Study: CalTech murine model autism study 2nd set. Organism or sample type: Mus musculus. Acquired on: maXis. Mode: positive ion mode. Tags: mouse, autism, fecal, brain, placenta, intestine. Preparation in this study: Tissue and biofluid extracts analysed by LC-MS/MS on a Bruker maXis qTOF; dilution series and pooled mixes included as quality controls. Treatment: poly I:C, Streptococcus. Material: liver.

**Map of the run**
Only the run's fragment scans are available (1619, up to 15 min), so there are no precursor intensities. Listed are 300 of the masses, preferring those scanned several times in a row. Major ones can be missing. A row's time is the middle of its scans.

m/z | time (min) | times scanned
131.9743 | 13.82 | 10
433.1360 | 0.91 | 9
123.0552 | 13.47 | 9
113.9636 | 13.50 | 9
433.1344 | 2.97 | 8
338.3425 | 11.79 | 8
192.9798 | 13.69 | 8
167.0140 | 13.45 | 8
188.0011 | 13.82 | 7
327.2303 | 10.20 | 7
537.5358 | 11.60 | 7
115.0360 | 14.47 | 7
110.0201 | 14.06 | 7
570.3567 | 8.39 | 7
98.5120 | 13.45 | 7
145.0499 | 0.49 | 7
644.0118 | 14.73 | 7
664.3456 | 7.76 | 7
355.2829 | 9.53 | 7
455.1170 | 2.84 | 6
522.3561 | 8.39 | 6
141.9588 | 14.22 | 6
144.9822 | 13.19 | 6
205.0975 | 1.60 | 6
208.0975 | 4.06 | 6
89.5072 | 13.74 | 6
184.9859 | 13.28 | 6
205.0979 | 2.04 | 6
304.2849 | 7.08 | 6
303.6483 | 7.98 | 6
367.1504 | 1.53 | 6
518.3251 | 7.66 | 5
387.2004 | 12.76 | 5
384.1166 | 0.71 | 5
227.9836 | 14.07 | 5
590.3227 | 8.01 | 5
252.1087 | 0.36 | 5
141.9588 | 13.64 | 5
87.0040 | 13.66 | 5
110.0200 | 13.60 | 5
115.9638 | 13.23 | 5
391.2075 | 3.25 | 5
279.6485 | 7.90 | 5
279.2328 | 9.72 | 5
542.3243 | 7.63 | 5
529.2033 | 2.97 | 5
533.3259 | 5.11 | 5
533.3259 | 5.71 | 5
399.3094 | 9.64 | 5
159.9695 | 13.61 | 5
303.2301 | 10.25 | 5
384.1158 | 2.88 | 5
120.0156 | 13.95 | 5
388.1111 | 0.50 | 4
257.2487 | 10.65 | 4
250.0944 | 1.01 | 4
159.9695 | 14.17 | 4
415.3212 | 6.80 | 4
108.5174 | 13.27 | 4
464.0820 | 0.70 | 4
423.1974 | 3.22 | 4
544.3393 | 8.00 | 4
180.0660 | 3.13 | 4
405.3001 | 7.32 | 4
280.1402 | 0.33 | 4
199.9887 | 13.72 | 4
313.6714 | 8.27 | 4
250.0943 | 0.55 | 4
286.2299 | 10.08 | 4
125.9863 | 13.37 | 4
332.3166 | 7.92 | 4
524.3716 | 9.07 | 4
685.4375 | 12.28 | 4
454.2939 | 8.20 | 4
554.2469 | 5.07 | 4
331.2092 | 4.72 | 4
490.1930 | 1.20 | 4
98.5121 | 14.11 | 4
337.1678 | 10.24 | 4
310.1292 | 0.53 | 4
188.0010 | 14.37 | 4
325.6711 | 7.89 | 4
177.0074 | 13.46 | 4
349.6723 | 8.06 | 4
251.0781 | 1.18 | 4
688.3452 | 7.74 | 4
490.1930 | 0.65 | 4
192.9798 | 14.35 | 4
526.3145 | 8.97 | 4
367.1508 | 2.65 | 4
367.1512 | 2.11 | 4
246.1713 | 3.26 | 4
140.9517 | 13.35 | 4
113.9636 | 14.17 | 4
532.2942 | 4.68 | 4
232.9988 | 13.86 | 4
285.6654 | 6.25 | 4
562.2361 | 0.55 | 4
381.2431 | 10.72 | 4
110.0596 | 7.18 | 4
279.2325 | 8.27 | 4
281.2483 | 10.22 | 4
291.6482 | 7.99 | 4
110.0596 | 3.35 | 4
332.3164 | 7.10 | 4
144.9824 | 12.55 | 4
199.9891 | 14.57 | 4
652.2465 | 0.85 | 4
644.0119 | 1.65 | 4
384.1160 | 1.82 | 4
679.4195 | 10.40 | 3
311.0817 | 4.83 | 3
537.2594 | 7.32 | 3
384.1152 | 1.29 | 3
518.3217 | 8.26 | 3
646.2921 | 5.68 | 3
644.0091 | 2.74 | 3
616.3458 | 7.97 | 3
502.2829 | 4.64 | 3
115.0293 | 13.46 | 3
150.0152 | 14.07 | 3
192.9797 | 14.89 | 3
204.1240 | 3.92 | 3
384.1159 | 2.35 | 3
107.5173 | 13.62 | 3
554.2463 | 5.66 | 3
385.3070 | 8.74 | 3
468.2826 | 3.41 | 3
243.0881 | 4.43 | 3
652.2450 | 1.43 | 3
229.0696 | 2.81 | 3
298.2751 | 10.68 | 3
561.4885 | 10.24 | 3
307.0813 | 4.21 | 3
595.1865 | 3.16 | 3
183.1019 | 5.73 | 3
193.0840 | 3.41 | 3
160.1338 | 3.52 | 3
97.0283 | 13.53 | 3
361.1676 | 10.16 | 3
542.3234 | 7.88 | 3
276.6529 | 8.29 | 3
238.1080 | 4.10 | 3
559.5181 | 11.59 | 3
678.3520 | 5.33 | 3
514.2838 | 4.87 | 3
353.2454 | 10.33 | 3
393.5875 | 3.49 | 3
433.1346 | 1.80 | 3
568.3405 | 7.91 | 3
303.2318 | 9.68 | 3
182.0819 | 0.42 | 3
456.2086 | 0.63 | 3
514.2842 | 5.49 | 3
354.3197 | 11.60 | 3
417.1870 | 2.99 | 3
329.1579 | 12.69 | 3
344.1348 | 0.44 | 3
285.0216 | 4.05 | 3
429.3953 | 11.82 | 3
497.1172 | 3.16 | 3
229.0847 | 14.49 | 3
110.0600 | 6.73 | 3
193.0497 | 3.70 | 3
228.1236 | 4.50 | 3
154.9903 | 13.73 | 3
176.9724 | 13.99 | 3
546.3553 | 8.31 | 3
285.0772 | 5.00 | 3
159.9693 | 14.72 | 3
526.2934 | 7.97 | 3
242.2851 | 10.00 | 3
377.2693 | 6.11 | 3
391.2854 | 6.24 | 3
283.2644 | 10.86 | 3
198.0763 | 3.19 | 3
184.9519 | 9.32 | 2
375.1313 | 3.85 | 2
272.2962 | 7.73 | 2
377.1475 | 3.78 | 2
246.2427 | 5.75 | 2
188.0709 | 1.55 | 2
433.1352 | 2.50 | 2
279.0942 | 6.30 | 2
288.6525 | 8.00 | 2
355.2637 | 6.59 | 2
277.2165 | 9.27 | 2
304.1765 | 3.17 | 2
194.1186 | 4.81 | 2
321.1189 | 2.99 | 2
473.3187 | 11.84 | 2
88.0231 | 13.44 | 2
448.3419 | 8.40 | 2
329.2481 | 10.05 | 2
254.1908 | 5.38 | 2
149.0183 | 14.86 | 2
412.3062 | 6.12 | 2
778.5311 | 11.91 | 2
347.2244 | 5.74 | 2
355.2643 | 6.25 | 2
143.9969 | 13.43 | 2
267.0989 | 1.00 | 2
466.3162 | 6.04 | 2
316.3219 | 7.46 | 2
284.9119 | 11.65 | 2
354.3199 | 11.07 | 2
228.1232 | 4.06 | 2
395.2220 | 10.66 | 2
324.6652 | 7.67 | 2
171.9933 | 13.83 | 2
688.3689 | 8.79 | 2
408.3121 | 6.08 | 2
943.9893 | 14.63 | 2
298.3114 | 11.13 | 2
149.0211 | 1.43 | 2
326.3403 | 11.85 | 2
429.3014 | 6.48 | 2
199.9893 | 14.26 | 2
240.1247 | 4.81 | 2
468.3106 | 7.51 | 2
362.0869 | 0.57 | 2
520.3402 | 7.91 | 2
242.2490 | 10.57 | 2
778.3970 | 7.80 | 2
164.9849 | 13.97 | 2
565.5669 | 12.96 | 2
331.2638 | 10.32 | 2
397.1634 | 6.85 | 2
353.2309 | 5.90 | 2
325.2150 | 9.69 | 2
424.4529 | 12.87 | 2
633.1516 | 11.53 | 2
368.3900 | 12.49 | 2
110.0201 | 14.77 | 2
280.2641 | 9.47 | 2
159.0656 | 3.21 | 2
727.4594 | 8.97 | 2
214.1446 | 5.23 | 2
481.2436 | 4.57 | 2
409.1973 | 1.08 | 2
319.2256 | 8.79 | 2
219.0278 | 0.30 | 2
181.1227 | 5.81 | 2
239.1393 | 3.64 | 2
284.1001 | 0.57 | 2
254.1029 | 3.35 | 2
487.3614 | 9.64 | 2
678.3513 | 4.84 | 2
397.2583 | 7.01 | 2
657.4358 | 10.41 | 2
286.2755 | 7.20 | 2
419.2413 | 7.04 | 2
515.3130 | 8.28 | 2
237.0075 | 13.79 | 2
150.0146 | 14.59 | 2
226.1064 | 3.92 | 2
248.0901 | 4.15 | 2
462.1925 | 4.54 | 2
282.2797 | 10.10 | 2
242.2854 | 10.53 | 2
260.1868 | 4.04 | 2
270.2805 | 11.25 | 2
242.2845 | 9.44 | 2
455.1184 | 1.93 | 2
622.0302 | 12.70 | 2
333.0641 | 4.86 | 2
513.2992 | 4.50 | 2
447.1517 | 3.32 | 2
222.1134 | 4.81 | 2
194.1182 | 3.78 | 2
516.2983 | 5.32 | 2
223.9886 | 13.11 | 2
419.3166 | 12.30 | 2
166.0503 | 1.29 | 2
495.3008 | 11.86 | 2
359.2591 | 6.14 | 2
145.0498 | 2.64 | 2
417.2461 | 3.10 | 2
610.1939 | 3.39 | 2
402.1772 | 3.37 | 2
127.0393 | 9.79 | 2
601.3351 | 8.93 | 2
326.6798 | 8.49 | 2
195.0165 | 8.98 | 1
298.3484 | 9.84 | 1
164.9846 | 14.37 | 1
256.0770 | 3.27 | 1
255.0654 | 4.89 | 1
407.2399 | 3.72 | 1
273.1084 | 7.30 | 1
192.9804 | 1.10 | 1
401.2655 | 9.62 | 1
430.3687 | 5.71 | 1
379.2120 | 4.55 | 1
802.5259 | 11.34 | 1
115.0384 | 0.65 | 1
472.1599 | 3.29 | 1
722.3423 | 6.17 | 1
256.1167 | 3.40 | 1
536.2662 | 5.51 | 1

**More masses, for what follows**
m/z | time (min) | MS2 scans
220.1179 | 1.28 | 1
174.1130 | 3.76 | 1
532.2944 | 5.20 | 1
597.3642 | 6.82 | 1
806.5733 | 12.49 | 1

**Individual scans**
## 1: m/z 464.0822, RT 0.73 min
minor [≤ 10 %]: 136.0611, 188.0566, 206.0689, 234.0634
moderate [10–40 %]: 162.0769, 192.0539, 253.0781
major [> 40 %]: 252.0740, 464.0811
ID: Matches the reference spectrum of 2-[[9-[(2S,3S,4R,5R)-3,4-dihydroxy-5-(phosphonooxymethyl)oxolan-2-yl]purin-6-yl]amino]butanedioic acid. Formula C14H18N5O11P, ion [M+H]+, structure O=C(O)CC(Nc1ncnc2c1ncn2C1OC(COP(=O)(O)O)C(O)C1O)C(=O)O. Regioisomers cannot be ruled out by MS2.
Peaks: 192.0539 C5H11N3O3P+ | 206.0689 C6H13N3O3P+ | 464.0811 precursor

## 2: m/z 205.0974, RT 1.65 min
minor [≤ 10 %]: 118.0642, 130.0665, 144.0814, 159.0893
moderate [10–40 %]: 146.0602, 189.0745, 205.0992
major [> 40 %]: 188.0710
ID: Tryptophan, C11H12N2O2, [M+H]+, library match (level 2). SMILES NC(Cc1c[nH]c2ccccc12)C(=O)O Could also be O=C(O)CNCc1c[nH]c2ccccc12.
Peaks: 144.0814 C10H10N+ loss of CH3NO2 | 146.0602 C9H8NO+ loss of C2H5NO | 188.0710 C11H10NO2+ loss of NH3 | 205.0992 precursor

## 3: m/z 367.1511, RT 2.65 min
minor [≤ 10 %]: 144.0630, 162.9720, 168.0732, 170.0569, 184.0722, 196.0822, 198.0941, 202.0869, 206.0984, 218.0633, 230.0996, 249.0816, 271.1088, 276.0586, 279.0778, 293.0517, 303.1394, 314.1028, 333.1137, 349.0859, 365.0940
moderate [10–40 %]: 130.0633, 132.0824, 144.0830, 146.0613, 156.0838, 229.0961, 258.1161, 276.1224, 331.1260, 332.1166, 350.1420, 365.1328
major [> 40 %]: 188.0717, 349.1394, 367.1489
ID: [M+H]+ of C17H22N2O7; probably 1-beta-D-Glucopyranosyl-L-tryptophan, NC(Cc1cn(C2OC(CO)C(O)C(O)C2O)c2ccccc12)C(=O)O or a near isomer.
Structure candidates for C17H22N2O7 [M+H]+, most likely first: 9% 1-beta-D-Glucopyranosyl-L-tryptophan, NC(Cc1cn(C2OC(CO)C(O)C(O)C2O)c2ccccc12)C(=O)O | 9% Tryptophan 2-C-mannoside, NC(Cc1c(C2OC(CO)C(O)C(O)C2O)[nH]c2ccccc12)C(=O)O | 82% not listed
Peaks: 146.0613 C9H8NO+ | 188.0717 C11H10NO2+ loss of C6H13NO5 | 196.0822 C6H14NO6+ loss of C11H9NO | 202.0869 C12H12NO2+ loss of C5H11NO5 | 229.0961 C10H15NO5+• | 271.1088 C15H15N2O3+ | 276.1224 C15H18NO4+ loss of C2H5NO3 | 279.0778 C16H11N2O3+ | 314.1028 C17H16NO5+ loss of 2 H2O + NH3 | 349.1394 C17H21N2O6+ loss of H2O | 367.1489 precursor

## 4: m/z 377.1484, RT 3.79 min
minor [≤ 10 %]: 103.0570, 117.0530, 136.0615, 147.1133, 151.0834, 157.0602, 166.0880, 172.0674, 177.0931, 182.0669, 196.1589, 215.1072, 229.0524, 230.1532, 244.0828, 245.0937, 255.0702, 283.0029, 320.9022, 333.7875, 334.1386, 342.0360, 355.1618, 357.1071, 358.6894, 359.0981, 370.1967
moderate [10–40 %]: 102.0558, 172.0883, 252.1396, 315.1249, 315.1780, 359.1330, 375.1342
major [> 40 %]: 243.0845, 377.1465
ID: [M+H]+ of C17H20N4O6; probably Riboflavin, Cc1cc2nc3c(=O)[nH]c(=O)nc-3n(CC(O)C(O)C(O)CO)c2cc1C or a near isomer. A better scan would help confirm this.
Structure candidates for C17H20N4O6 [M+H]+, most likely first: 45% Riboflavin, Cc1cc2nc3c(=O)[nH]c(=O)nc-3n(CC(O)C(O)C(O)CO)c2cc1C | 7% Cc1ccc2c(nc3c(=O)[nH]c(=O)nc-3n2CC(O)C(O)C(O)CO)c1C | 5% Cc1cc2nc3[nH]c(=O)n(CC(O)C(O)C(O)CO)c(=O)c3nc2cc1C | 43% not listed
Peaks: 102.0558 C4H8NO2+ | 136.0615 C4H10NO4+ | 147.1133 C6H15N2O2+ | 157.0602 C6H9N2O3+ | 172.0883 C12H12O+• | 182.0669 C5H12NO6+ loss of C12H9N3 | 215.1072 C14H15O2+ loss of C3H6N4O4 | 243.0845 C9H13N3O5+• | 244.0828 C10H14NO6+ loss of C7H7N3 | 245.0937 C13H13N2O3+ loss of C4H8N2O3 | 334.1386 C16H20N3O5+ loss of HNCO | 377.1465 precursor

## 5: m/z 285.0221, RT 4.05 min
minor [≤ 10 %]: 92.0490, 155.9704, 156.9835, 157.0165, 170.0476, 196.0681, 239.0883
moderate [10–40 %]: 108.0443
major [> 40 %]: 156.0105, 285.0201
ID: [M+H]+ of C10H9ClN4O2S; probably Sulfachloropyridazine, Nc1ccc(S(=O)(=O)Nc2ccc(Cl)nn2)cc1 or a near isomer.
Structure candidates for C10H9ClN4O2S [M+H]+, most likely first: 42% Sulfachloropyridazine, Nc1ccc(S(=O)(=O)Nc2ccc(Cl)nn2)cc1 | 4% Sulfaclozine, Nc1ccc(S(=O)(=O)Nc2cncc(Cl)n2)cc1 | 54% not listed
Peaks: 92.0490 C6H6N+ loss of C4H4ClN3O2S | 108.0443 C6H6NO+ loss of C4H4ClN3OS | 156.0105 C4H4N4OS+• | 156.9835 C2H6ClN2O2S+ loss of C8H4N2 | 170.0476 C7H9ClN3+ loss of C3HNO2S | 285.0201 precursor

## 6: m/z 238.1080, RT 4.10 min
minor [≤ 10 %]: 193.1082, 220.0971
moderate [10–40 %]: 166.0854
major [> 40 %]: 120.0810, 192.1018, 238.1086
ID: Tentatively N-lactoyl-phenylalanine, CC(O)C(=O)NC(Cc1ccccc1)C(=O)O (C12H15NO4, [M+H]+).
Structure candidates for C12H15NO4 [M+H]+, most likely first: 61% N-lactoyl-phenylalanine, CC(O)C(=O)NC(Cc1ccccc1)C(=O)O | 7% 3-hydroxypropionyl phenylalanine, O=C(CCO)NC(Cc1ccccc1)C(=O)O | 32% not listed
Peaks: 120.0810 C8H10N+ loss of C4H6O4 | 192.1018 C11H14NO2+ loss of CH2O2 | 220.0971 C12H14NO3+ loss of H2O | 238.1086 precursor

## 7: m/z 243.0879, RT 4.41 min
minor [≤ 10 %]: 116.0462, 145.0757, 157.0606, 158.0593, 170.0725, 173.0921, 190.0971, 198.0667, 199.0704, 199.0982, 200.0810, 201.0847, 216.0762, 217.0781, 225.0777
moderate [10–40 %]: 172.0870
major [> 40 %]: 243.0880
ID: Level 2: lumichrome | C12H10N4O2 | [M+H]+ | Cc1cc2nc3[nH]c(=O)[nH]c(=O)c3nc2cc1C.
Peaks: 145.0757 C9H9N2+ loss of C3H2N2O2 | 170.0725 C10H8N3+ loss of C2H3NO2 | 172.0870 C10H10N3+ loss of C2HNO2 | 198.0667 C11H8N3O+ loss of CH3NO | 199.0982 C11H11N4+ loss of CO2 | 216.0762 C11H10N3O2+ loss of HCN | 225.0777 C12H9N4O+ loss of H2O | 243.0880 precursor

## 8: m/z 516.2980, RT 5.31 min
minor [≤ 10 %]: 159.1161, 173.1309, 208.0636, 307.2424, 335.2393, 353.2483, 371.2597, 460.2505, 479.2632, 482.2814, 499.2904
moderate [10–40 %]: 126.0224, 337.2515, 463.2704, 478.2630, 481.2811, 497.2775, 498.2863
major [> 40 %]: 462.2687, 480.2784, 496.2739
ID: Formula C26H45NO7S, ion [M+H]+. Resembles taurohyocholic acid (CC(CCC(=O)NCCS(=O)(=O)O)C1CCC2C3C(O)C(O)C4CC(O)CCC4(C)C3CCC12C) but not peak for peak; possibly an isomer.
Peaks: 126.0224 C2H8NO3S+ | 337.2515 C24H33O+ | 462.2687 C26H40NO4S+ loss of 3 H2O | 480.2784 C26H42NO5S+ loss of 2 H2O

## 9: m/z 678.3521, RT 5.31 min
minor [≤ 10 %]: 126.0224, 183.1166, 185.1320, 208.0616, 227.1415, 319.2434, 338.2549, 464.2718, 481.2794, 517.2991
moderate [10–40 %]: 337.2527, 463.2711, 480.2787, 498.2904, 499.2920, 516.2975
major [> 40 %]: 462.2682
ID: [M+H]+ of C32H55NO12S; a weak lead is CC(CCC(=O)NCCS(=O)(=O)O)C1CCC2C3C(O)CC4CC(OC5OC(CO)C(O)C(O)C5O)CCC4(C)C3CC(O)C12C or something close to it.
Structure candidates for C32H55NO12S [M+H]+, most likely first: 12% CC(CCC(=O)NCCS(=O)(=O)O)C1CCC2C3C(O)CC4CC(OC5OC(CO)C(O)C(O)C5O)CCC4(C)C3CC(O)C12C | 88% not listed
Peaks: 126.0224 C2H8NO3S+ | 183.1166 C14H15+ | 185.1320 C14H17+ | 208.0616 C10H10NO4+ | 319.2434 C24H31+ | 337.2527 C24H33O+ | 462.2682 C22H40NO9+ | 498.2904 C26H44NO6S+ loss of C6H12O6

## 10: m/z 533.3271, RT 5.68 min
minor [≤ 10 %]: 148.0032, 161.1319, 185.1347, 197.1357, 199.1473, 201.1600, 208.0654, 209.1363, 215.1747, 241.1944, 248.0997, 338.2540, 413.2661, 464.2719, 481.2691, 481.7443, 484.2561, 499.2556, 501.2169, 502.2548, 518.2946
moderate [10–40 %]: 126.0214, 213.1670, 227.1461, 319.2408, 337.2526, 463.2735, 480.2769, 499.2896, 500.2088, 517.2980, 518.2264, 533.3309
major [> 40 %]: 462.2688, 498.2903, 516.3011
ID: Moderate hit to Taurocholic acid, CC(CCC(O)=NCCS(=O)(=O)O)C1CCC2C3C(O)CC4CC(O)CCC4(C)C3CC(O)C12C; C26H45NO7S as [M+NH4]+. The formula is firmer than the structure.
Peaks: 161.1319 C12H17+ | 201.1600 C10H21N2O2+ | 208.0654 C7H14NO4S+ | 209.1363 C13H21S+ | 213.1670 C13H25S+ | 227.1461 C13H23OS+ | 241.1944 C18H25+ | 319.2408 C16H35N2O2S+ | 462.2688 C26H40NO4S+ | 480.2769 C26H42NO5S+ loss of 2 H2O + NH3 | 498.2903 C26H44NO6S+ loss of H2O + NH3 | 516.3011 C26H46NO7S+ loss of NH3 | 533.3309 precursor

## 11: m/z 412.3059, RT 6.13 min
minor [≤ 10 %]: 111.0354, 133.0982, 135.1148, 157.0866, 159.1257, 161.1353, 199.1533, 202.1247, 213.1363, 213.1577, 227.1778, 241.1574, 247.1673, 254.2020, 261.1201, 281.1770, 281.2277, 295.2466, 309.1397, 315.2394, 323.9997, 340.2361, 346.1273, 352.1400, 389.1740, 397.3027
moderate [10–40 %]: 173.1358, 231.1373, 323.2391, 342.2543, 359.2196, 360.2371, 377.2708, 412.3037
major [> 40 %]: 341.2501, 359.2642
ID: [M+NH4]+ of C23H38O5; a weak lead is Norcholic acid, CC(CC(=O)O)C1CCC2C3C(O)CC4CC(O)CCC4(C)C3CC(O)C12C or something close to it. Class: Steroids and steroid derivatives.
Structure candidates for C23H38O5 [M+NH4]+, most likely first: 43% Norcholic acid, CC(CC(=O)O)C1CCC2C3C(O)CC4CC(O)CCC4(C)C3CC(O)C12C | 4% CC12CCC(O)CC1CC(O)C1C2CC(O)C2(C)C(CCCC(=O)O)CCC12 | 4% Noravicholic acid, CC(CC(=O)O)C1C(O)CC2C3C(O)CC4CC(O)CCC4(C)C3CCC21C | 49% not listed
Peaks: 157.0866 C8H13O3+ | 281.2277 C21H29+ | 323.2391 C23H31O+ | 341.2501 C23H33O2+ | 377.2708 C23H37O4+ loss of H2O + NH3 | 412.3037 precursor

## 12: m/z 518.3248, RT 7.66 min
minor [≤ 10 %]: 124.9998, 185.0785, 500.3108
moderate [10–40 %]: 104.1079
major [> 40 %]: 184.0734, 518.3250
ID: Fragments are those of a lysophosphatidylcholine. Mass fits LPC 18:3, C26H48NO7P, as [M+H]+. The chain is known only by its carbons and double bonds.
Peaks: 104.1079 C5H14NO+ | 124.9998 C2H6O4P+ | 184.0734 C5H15NO4P+ | 518.3250 precursor

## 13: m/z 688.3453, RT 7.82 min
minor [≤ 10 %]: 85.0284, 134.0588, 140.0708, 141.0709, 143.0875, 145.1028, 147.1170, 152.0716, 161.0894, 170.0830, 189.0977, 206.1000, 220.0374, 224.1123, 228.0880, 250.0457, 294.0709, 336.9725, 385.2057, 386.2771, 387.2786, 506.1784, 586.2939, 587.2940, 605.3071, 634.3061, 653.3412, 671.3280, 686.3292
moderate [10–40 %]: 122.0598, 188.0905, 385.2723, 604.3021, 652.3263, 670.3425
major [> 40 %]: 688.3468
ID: [M+H]+ of C33H54NO12P; a weak lead is CCC=CCC=CCC=CCC=CCC=CCC=CCCC(=O)OC(CO)COP(=O)(O)OCCNCC1(O)OCC(O)C(O)C1O or something close to it.
Structure candidates for C33H54NO12P [M+H]+, most likely first: 37% CCC=CCC=CCC=CCC=CCC=CCC=CCCC(=O)OC(CO)COP(=O)(O)OCCNCC1(O)OCC(O)C(O)C1O | 33% CCC=CCC=CCC=CCC=CCC=CCC=CCCC(=O)OCC(O)COP(=O)(O)OCCNCC1(O)OCC(O)C(O)C1O | 30% not listed
Peaks: 85.0284 C4H5O2+ | 122.0598 C7H8NO+ | 140.0708 C7H10NO2+ | 141.0709 C11H9+ | 147.1170 C11H15+ | 152.0716 C8H10NO2+ | 220.0374 C7H11NO5P+ | 224.1123 C8H18NO6+ | 228.0880 C10H14NO5+ | 385.2723 C18H42O6P+ | 506.1784 C21H33NO11P+ loss of C12H22O | 586.2939 C32H45NO7P+ | 652.3263 C33H51NO10P+ loss of 2 H2O | 688.3468 precursor

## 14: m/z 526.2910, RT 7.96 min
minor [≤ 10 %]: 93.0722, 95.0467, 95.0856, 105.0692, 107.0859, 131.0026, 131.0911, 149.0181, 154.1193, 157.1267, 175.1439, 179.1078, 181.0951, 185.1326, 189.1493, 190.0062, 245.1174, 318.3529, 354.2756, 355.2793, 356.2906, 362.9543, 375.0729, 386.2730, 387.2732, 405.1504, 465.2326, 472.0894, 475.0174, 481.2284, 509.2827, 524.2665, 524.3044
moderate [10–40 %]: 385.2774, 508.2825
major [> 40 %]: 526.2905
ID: Lipid: LPE 22:6 (C27H44NO7P, [M+H]+). The chain is known only by its carbons and double bonds.
Peaks: 95.0856 C7H11+ | 105.0692 C8H9+ | 107.0859 C8H11+ | 179.1078 C11H15O2+ | 185.1326 C14H17+ | 189.1493 C10H21O3+ | 245.1174 C15H17O3+ | 508.2825 C27H43NO6P+ loss of H2O | 526.2905 precursor

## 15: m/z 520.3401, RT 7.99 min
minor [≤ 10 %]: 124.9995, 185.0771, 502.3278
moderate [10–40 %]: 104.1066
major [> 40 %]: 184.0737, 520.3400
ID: Level 3: LPC 18:2 | C26H50NO7P | [M+H]+. Double-bond position and branching are not determined.
Peaks: 104.1066 C5H14NO+ | 124.9995 C2H6O4P+ | 184.0737 C5H15NO4P+ | 502.3278 C26H49NO6P+ loss of H2O | 520.3400 precursor

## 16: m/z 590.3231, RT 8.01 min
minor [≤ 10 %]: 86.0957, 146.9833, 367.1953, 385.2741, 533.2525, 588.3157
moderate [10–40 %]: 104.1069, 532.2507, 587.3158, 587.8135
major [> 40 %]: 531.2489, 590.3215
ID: Likely the lipid LPC 22:6 (C30H50NO7P, [M+Na]+).
Peaks: 86.0957 C5H12N+ | 104.1069 C5H14NO+ | 531.2489 C27H41NaO7P+ loss of C3H9N | 590.3215 precursor

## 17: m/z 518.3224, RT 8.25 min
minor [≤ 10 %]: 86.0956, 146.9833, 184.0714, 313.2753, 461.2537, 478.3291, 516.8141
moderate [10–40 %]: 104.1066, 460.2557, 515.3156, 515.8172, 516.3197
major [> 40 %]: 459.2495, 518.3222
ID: Likely the lipid LPC 16:0 (C24H50NO7P, [M+Na]+).
Peaks: 104.1066 C5H14NO+ | 313.2753 C19H37O3+ | 459.2495 C21H41NaO7P+ loss of C3H9N | 518.3222 precursor

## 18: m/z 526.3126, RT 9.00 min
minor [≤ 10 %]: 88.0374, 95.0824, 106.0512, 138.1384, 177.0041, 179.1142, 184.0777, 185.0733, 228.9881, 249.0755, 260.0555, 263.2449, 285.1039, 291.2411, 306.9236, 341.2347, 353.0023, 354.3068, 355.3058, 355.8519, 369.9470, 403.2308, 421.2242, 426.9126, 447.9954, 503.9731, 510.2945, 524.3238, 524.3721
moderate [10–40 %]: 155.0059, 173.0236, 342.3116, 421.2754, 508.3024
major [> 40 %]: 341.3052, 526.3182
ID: Likely the lipid LPS 18:0 (C24H48NO9P, [M+H]+).
Peaks: 249.0755 C13H13O5+ | 341.2347 C19H33O5+ | 341.3052 C21H41O3+ loss of C3H8NO6P | 508.3024 C24H47NO8P+ loss of H2O | 526.3182 precursor

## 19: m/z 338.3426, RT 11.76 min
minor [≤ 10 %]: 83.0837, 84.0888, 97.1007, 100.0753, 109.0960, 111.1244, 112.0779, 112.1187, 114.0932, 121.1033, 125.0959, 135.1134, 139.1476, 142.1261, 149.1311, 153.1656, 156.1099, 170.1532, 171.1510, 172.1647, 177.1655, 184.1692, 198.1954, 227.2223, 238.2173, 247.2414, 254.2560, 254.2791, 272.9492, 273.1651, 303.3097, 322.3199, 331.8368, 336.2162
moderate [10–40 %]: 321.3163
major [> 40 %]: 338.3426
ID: Likely the lipid FA 22:1 amide (C22H43NO, [M+H]+).

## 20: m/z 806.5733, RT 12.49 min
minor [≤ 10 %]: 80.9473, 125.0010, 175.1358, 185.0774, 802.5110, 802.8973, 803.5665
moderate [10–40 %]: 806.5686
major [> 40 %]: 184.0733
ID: PC 38:6, C46H80NO8P, [M+H]+; phosphatidylcholine by its class-specific fragments.
Peaks: 125.0010 C2H6O4P+ | 184.0733 C5H15NO4P+ | 806.5686 precursor

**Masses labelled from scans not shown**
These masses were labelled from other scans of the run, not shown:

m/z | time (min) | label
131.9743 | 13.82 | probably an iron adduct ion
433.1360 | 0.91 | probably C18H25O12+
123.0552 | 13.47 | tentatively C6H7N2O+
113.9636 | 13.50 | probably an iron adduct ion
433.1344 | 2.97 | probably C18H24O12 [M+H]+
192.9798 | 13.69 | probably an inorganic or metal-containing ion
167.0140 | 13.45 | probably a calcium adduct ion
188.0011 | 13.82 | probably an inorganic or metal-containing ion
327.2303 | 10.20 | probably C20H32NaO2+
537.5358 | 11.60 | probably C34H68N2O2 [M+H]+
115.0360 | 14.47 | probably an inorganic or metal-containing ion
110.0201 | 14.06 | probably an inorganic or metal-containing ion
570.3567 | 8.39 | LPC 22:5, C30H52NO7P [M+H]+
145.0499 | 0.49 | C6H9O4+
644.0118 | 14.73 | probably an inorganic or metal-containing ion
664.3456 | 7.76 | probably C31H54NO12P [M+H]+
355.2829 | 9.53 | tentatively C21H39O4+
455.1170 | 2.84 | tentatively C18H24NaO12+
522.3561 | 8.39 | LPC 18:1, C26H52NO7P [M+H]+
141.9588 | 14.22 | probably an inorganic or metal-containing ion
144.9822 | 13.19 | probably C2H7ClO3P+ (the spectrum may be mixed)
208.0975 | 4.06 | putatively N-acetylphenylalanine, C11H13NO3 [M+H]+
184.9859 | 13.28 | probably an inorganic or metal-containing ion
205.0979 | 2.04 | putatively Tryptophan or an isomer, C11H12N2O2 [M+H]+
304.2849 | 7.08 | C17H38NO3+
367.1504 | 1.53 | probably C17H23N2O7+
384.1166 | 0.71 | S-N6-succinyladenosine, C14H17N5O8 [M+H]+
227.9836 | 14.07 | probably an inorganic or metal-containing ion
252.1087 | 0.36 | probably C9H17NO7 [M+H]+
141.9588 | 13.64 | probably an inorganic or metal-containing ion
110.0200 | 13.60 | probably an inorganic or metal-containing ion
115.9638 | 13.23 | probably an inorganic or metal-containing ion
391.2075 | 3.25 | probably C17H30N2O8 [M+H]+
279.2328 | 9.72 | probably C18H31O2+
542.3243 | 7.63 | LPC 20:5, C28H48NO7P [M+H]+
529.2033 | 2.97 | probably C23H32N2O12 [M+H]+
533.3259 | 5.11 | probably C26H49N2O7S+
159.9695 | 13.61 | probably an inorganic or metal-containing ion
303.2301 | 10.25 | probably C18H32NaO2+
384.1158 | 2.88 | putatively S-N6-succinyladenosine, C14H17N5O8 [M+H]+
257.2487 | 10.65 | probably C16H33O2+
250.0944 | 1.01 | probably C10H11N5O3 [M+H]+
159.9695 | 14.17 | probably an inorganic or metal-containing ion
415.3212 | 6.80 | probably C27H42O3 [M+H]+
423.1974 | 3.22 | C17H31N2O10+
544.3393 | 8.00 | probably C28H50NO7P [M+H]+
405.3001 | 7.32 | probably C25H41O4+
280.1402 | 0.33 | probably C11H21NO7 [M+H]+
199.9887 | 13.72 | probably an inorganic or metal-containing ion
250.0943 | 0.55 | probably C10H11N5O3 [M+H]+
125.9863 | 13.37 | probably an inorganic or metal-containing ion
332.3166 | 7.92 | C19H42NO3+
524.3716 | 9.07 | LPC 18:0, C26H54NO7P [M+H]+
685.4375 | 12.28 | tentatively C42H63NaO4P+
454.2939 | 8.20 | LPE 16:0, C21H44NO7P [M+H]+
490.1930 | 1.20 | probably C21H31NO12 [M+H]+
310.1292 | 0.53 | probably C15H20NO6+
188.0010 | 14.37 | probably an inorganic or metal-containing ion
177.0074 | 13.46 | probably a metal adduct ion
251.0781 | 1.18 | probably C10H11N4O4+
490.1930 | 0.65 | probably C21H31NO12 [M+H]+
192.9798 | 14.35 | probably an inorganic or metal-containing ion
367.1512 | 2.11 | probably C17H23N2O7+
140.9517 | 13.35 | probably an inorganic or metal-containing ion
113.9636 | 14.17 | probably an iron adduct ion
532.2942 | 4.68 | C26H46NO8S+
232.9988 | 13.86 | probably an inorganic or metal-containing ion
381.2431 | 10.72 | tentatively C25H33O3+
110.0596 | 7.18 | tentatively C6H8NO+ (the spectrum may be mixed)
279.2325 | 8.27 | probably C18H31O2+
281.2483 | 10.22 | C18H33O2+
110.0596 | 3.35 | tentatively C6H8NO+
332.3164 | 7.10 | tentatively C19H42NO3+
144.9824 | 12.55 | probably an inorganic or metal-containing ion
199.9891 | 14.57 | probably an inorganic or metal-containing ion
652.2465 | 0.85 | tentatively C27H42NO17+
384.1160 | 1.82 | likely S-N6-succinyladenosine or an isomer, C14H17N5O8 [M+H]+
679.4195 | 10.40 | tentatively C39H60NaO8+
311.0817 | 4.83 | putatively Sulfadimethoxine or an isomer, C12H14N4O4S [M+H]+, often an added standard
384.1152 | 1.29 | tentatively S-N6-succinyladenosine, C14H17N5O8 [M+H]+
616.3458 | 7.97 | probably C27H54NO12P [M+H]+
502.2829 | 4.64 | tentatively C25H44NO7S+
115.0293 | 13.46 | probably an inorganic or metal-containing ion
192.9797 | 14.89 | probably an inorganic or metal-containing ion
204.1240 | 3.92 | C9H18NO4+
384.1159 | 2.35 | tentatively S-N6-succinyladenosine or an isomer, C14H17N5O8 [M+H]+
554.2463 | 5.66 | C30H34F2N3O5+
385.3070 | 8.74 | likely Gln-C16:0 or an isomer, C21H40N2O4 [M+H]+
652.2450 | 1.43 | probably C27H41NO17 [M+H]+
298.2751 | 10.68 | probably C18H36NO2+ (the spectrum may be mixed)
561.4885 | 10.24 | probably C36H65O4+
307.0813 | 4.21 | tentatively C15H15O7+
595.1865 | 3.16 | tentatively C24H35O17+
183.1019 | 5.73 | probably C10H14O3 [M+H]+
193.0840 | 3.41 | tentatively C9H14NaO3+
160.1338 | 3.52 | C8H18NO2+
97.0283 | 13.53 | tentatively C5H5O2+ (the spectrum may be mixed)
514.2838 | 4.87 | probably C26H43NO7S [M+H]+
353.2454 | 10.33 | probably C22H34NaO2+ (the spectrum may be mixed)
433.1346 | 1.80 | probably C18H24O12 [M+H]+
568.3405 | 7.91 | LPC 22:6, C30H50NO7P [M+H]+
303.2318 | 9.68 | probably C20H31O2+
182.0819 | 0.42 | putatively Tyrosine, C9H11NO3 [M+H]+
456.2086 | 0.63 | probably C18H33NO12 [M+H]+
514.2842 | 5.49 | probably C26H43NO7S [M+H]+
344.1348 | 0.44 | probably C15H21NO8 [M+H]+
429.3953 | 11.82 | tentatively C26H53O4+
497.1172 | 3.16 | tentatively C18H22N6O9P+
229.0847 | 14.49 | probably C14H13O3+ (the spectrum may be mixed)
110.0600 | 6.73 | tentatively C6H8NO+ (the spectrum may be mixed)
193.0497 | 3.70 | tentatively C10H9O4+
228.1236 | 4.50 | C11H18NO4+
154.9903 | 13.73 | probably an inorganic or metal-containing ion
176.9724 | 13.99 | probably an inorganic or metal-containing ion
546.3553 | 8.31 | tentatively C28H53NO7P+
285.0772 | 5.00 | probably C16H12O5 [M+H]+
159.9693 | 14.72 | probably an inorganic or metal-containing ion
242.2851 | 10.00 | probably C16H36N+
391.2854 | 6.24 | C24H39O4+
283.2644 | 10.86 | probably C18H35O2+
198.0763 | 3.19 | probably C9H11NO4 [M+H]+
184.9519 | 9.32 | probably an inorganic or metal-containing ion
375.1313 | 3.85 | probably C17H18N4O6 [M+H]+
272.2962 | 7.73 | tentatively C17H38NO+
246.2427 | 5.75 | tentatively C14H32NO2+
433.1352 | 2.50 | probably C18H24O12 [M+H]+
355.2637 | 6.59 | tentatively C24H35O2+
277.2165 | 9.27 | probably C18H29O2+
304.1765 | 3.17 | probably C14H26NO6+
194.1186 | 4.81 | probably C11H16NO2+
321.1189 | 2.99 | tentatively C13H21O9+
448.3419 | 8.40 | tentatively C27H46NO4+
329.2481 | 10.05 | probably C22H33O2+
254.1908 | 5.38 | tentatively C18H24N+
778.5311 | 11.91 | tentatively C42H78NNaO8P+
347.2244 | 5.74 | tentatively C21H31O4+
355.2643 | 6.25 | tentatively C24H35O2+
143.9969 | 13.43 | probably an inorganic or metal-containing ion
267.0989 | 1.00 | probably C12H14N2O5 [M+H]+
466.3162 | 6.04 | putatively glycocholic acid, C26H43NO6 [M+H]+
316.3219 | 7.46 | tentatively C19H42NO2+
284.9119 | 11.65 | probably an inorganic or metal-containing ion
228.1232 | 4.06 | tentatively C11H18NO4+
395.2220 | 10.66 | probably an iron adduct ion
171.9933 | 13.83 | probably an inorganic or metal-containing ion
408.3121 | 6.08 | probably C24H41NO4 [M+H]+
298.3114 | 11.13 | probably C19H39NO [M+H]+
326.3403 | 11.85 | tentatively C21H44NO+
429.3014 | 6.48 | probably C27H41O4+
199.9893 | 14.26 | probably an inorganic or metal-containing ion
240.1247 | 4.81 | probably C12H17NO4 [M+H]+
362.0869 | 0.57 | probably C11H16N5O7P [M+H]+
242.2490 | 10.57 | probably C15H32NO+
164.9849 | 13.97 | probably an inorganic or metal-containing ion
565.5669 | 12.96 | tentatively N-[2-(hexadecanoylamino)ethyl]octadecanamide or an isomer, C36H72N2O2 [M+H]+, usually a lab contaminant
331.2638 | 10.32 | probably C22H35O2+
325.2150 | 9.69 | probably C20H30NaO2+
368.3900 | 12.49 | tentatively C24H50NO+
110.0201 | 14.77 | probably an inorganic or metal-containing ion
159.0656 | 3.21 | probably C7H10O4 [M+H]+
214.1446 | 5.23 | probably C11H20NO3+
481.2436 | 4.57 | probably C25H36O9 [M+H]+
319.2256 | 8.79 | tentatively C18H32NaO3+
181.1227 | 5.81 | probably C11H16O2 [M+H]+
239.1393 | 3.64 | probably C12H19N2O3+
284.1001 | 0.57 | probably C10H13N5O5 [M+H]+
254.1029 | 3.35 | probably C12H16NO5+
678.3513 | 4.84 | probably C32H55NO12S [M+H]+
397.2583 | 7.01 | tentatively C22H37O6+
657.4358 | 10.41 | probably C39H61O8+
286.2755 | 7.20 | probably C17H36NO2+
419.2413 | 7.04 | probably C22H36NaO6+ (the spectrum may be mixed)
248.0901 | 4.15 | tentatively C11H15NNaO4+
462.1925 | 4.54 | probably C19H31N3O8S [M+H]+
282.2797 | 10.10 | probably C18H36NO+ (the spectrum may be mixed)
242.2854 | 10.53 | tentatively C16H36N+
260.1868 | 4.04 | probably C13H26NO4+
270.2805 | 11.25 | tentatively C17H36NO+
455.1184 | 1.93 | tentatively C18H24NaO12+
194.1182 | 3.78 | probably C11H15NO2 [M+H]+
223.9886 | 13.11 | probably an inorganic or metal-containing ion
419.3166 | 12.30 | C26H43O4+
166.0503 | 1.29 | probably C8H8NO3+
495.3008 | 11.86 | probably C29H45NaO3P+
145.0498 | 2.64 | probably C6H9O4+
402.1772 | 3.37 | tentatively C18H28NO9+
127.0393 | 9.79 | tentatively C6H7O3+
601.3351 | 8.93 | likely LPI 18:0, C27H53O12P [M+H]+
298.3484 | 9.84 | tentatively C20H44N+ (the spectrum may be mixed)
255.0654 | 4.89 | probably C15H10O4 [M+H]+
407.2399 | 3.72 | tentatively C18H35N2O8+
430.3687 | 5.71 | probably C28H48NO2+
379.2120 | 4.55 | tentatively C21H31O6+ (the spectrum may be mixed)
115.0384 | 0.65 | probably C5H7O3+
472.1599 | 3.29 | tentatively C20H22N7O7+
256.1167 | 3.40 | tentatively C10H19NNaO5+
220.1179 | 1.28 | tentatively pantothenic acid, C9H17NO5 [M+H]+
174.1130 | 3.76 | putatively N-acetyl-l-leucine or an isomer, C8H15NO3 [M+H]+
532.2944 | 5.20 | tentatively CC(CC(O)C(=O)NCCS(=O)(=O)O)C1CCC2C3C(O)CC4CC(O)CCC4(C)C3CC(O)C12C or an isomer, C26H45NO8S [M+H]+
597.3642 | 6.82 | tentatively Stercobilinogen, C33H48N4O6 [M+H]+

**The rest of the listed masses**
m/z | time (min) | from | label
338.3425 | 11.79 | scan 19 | likely FA 22:1 amide, C22H43NO [M+H]+, usually a lab contaminant
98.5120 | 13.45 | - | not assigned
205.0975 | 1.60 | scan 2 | putatively Tryptophan or an isomer, C11H12N2O2 [M+H]+
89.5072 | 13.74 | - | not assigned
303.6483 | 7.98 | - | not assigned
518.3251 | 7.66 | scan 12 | LPC 18:3, C26H48NO7P [M+H]+
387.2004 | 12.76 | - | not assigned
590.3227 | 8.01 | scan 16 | likely LPC 22:6, C30H50NO7P [M+Na]+
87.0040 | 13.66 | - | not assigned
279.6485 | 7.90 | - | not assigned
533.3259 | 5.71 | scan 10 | tentatively Taurocholic acid or an isomer, C26H45NO7S [M+NH4]+
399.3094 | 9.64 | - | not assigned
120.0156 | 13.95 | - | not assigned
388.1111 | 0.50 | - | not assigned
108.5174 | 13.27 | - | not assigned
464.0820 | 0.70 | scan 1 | putatively 2-[[9-[(2S,3S,4R,5R)-3,4-dihydroxy-5-(phosphonooxymethyl)oxolan-2-yl]purin-6-yl]amino]butanedioic acid, C14H18N5O11P [M+H]+
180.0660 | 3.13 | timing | probably [M+H-H2O]+ of the molecule that gives 198.0763 (C9H11NO4)
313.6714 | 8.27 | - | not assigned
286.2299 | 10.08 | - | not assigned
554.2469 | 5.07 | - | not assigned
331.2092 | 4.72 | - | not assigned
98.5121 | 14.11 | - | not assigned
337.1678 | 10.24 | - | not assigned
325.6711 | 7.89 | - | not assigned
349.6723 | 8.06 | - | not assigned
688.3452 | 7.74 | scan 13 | tentatively CCC=CCC=CCC=CCC=CCC=CCC=CCCC(=O)OC(CO)COP(=O)(O)OCCNCC1(O)OCC(O)C(O)C1O or an isomer, C33H54NO12P [M+H]+
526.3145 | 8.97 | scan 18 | likely LPS 18:0, C24H48NO9P [M+H]+
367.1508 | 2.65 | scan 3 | likely 1-beta-D-Glucopyranosyl-L-tryptophan or an isomer, C17H22N2O7 [M+H]+
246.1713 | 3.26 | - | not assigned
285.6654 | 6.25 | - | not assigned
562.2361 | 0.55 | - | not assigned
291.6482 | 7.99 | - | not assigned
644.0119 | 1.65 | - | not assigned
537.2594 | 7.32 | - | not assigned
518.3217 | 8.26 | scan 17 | likely LPC 16:0, C24H50NO7P [M+Na]+
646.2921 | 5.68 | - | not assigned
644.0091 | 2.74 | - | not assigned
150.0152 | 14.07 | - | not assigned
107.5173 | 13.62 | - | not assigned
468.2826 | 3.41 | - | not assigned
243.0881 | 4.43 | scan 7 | putatively lumichrome, C12H10N4O2 [M+H]+
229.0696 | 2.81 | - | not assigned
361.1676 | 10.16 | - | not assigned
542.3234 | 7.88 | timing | probably [M+Na]+ of the molecule that gives 520.3402 (LPC 18:2)
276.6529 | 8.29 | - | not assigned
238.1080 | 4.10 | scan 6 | tentatively N-lactoyl-phenylalanine, C12H15NO4 [M+H]+
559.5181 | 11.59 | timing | probably [M+Na]+ of the molecule that gives 537.5358 (C34H68N2O2)
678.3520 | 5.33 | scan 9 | tentatively CC(CCC(=O)NCCS(=O)(=O)O)C1CCC2C3C(O)CC4CC(OC5OC(CO)C(O)C(O)C5O)CCC4(C)C3CC(O)C12C or an isomer, C32H55NO12S [M+H]+
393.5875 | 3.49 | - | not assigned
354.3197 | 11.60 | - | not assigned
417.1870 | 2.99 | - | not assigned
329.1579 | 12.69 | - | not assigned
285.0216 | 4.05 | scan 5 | likely Sulfachloropyridazine or an isomer, C10H9ClN4O2S [M+H]+, often an added standard
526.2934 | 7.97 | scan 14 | LPE 22:6, C27H44NO7P [M+H]+
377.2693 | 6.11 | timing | probably [M+H-H2O]+ of the molecule that gives 412.3062 (tentatively Norcholic acid or an isomer)
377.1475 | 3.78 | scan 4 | likely Riboflavin or an isomer, C17H20N4O6 [M+H]+
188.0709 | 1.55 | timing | probably [M+H-NH3]+ of the molecule that gives 205.0975 (putatively Tryptophan or an isomer)
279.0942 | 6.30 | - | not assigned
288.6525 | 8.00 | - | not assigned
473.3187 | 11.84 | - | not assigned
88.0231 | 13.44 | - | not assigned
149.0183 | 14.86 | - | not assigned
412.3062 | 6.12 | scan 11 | tentatively Norcholic acid or an isomer, C23H38O5 [M+NH4]+
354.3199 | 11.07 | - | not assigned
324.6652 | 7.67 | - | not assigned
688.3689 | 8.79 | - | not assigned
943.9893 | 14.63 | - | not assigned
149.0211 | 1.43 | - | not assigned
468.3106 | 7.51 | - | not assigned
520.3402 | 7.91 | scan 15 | LPC 18:2, C26H50NO7P [M+H]+
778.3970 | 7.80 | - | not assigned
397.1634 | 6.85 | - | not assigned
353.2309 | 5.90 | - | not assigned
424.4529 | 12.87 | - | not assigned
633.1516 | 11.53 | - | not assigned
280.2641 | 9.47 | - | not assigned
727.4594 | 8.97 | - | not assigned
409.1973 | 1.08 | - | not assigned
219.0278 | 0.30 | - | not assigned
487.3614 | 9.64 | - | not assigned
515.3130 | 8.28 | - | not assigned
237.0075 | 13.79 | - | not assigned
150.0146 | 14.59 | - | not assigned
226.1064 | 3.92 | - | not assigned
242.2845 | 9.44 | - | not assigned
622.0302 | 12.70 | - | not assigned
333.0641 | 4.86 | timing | probably [M+Na]+ of the molecule that gives 311.0817 (putatively Sulfadimethoxine or an isomer), often an added standard
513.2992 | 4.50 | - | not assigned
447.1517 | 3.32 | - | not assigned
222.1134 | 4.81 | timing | probably [M+H-H2O]+ of the molecule that gives 240.1247 (C12H17NO4)
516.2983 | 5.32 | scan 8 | tentatively taurohyocholic acid or an isomer, C26H45NO7S [M+H]+
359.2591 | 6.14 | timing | probably [M+H-2H2O]+ of the molecule that gives 412.3062 (tentatively Norcholic acid or an isomer)
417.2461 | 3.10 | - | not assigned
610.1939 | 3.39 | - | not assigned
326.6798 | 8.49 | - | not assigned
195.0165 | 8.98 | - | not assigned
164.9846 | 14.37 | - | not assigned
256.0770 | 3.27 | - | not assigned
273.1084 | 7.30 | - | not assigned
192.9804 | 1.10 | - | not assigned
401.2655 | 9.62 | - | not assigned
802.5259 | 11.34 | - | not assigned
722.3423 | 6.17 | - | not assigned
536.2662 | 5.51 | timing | probably [M+Na]+ of the molecule that gives 514.2842 (C26H43NO7S)
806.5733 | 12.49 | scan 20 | PC 38:6, C46H80NO8P [M+H]+

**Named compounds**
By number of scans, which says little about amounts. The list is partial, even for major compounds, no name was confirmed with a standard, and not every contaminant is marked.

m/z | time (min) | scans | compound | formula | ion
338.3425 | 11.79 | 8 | likely FA 22:1 amide, usually a lab contaminant | C22H43NO | [M+H]+
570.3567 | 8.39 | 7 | LPC 22:5 | C30H52NO7P | [M+H]+
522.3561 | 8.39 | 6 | LPC 18:1 | C26H52NO7P | [M+H]+
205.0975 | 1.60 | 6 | putatively Tryptophan or an isomer | C11H12N2O2 | [M+H]+
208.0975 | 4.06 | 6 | putatively N-acetylphenylalanine | C11H13NO3 | [M+H]+
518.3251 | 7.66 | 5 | LPC 18:3 | C26H48NO7P | [M+H]+
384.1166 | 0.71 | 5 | S-N6-succinyladenosine | C14H17N5O8 | [M+H]+
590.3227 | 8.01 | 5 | likely LPC 22:6 | C30H50NO7P | [M+Na]+
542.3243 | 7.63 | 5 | LPC 20:5 | C28H48NO7P | [M+H]+
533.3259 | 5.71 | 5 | tentatively Taurocholic acid or an isomer | C26H45NO7S | [M+NH4]+
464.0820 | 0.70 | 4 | putatively 2-[[9-[(2S,3S,4R,5R)-3,4-dihydroxy-5-(phosphonooxymethyl)oxolan-2-yl]purin-6-yl]amino]butanedioic acid | C14H18N5O11P | [M+H]+
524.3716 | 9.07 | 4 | LPC 18:0 | C26H54NO7P | [M+H]+
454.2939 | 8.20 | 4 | LPE 16:0 | C21H44NO7P | [M+H]+
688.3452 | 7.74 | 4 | tentatively CCC=CCC=CCC=CCC=CCC=CCC=CCCC(=O)OC(CO)COP(=O)(O)OCCNCC1(O)OCC(O)C(O)C1O or an isomer | C33H54NO12P | [M+H]+
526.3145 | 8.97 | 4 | likely LPS 18:0 | C24H48NO9P | [M+H]+
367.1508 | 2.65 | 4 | likely 1-beta-D-Glucopyranosyl-L-tryptophan or an isomer | C17H22N2O7 | [M+H]+
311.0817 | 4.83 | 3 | putatively Sulfadimethoxine or an isomer, often an added standard | C12H14N4O4S | [M+H]+
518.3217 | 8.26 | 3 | likely LPC 16:0 | C24H50NO7P | [M+Na]+
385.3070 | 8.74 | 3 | likely Gln-C16:0 or an isomer | C21H40N2O4 | [M+H]+
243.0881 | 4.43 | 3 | putatively lumichrome | C12H10N4O2 | [M+H]+
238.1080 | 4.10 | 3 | tentatively N-lactoyl-phenylalanine | C12H15NO4 | [M+H]+
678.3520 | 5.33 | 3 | tentatively CC(CCC(=O)NCCS(=O)(=O)O)C1CCC2C3C(O)CC4CC(OC5OC(CO)C(O)C(O)C5O)CCC4(C)C3CC(O)C12C or an isomer | C32H55NO12S | [M+H]+
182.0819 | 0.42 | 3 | putatively Tyrosine | C9H11NO3 | [M+H]+
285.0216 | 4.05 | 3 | likely Sulfachloropyridazine or an isomer, often an added standard | C10H9ClN4O2S | [M+H]+
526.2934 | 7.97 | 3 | LPE 22:6 | C27H44NO7P | [M+H]+
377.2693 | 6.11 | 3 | tentatively Norcholic acid or an isomer | C23H38O5 | probably [M+H-H2O]+
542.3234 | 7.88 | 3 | LPC 18:2 | C26H50NO7P | probably [M+Na]+
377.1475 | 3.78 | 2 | likely Riboflavin or an isomer | C17H20N4O6 | [M+H]+
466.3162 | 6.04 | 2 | putatively glycocholic acid | C26H43NO6 | [M+H]+
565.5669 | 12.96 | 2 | tentatively N-[2-(hexadecanoylamino)ethyl]octadecanamide or an isomer, usually a lab contaminant | C36H72N2O2 | [M+H]+
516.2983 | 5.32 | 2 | tentatively taurohyocholic acid or an isomer | C26H45NO7S | [M+H]+
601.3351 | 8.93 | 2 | likely LPI 18:0 | C27H53O12P | [M+H]+
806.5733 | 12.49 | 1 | PC 38:6 | C46H80NO8P | [M+H]+
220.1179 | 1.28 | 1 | tentatively pantothenic acid | C9H17NO5 | [M+H]+
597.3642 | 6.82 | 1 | tentatively Stercobilinogen | C33H48N4O6 | [M+H]+
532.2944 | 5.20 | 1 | tentatively CC(CC(O)C(=O)NCCS(=O)(=O)O)C1CCC2C3C(O)CC4CC(O)CCC4(C)C3CC(O)C12C or an isomer | C26H45NO8S | [M+H]+
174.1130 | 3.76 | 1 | putatively N-acetyl-l-leucine or an isomer | C8H15NO3 | [M+H]+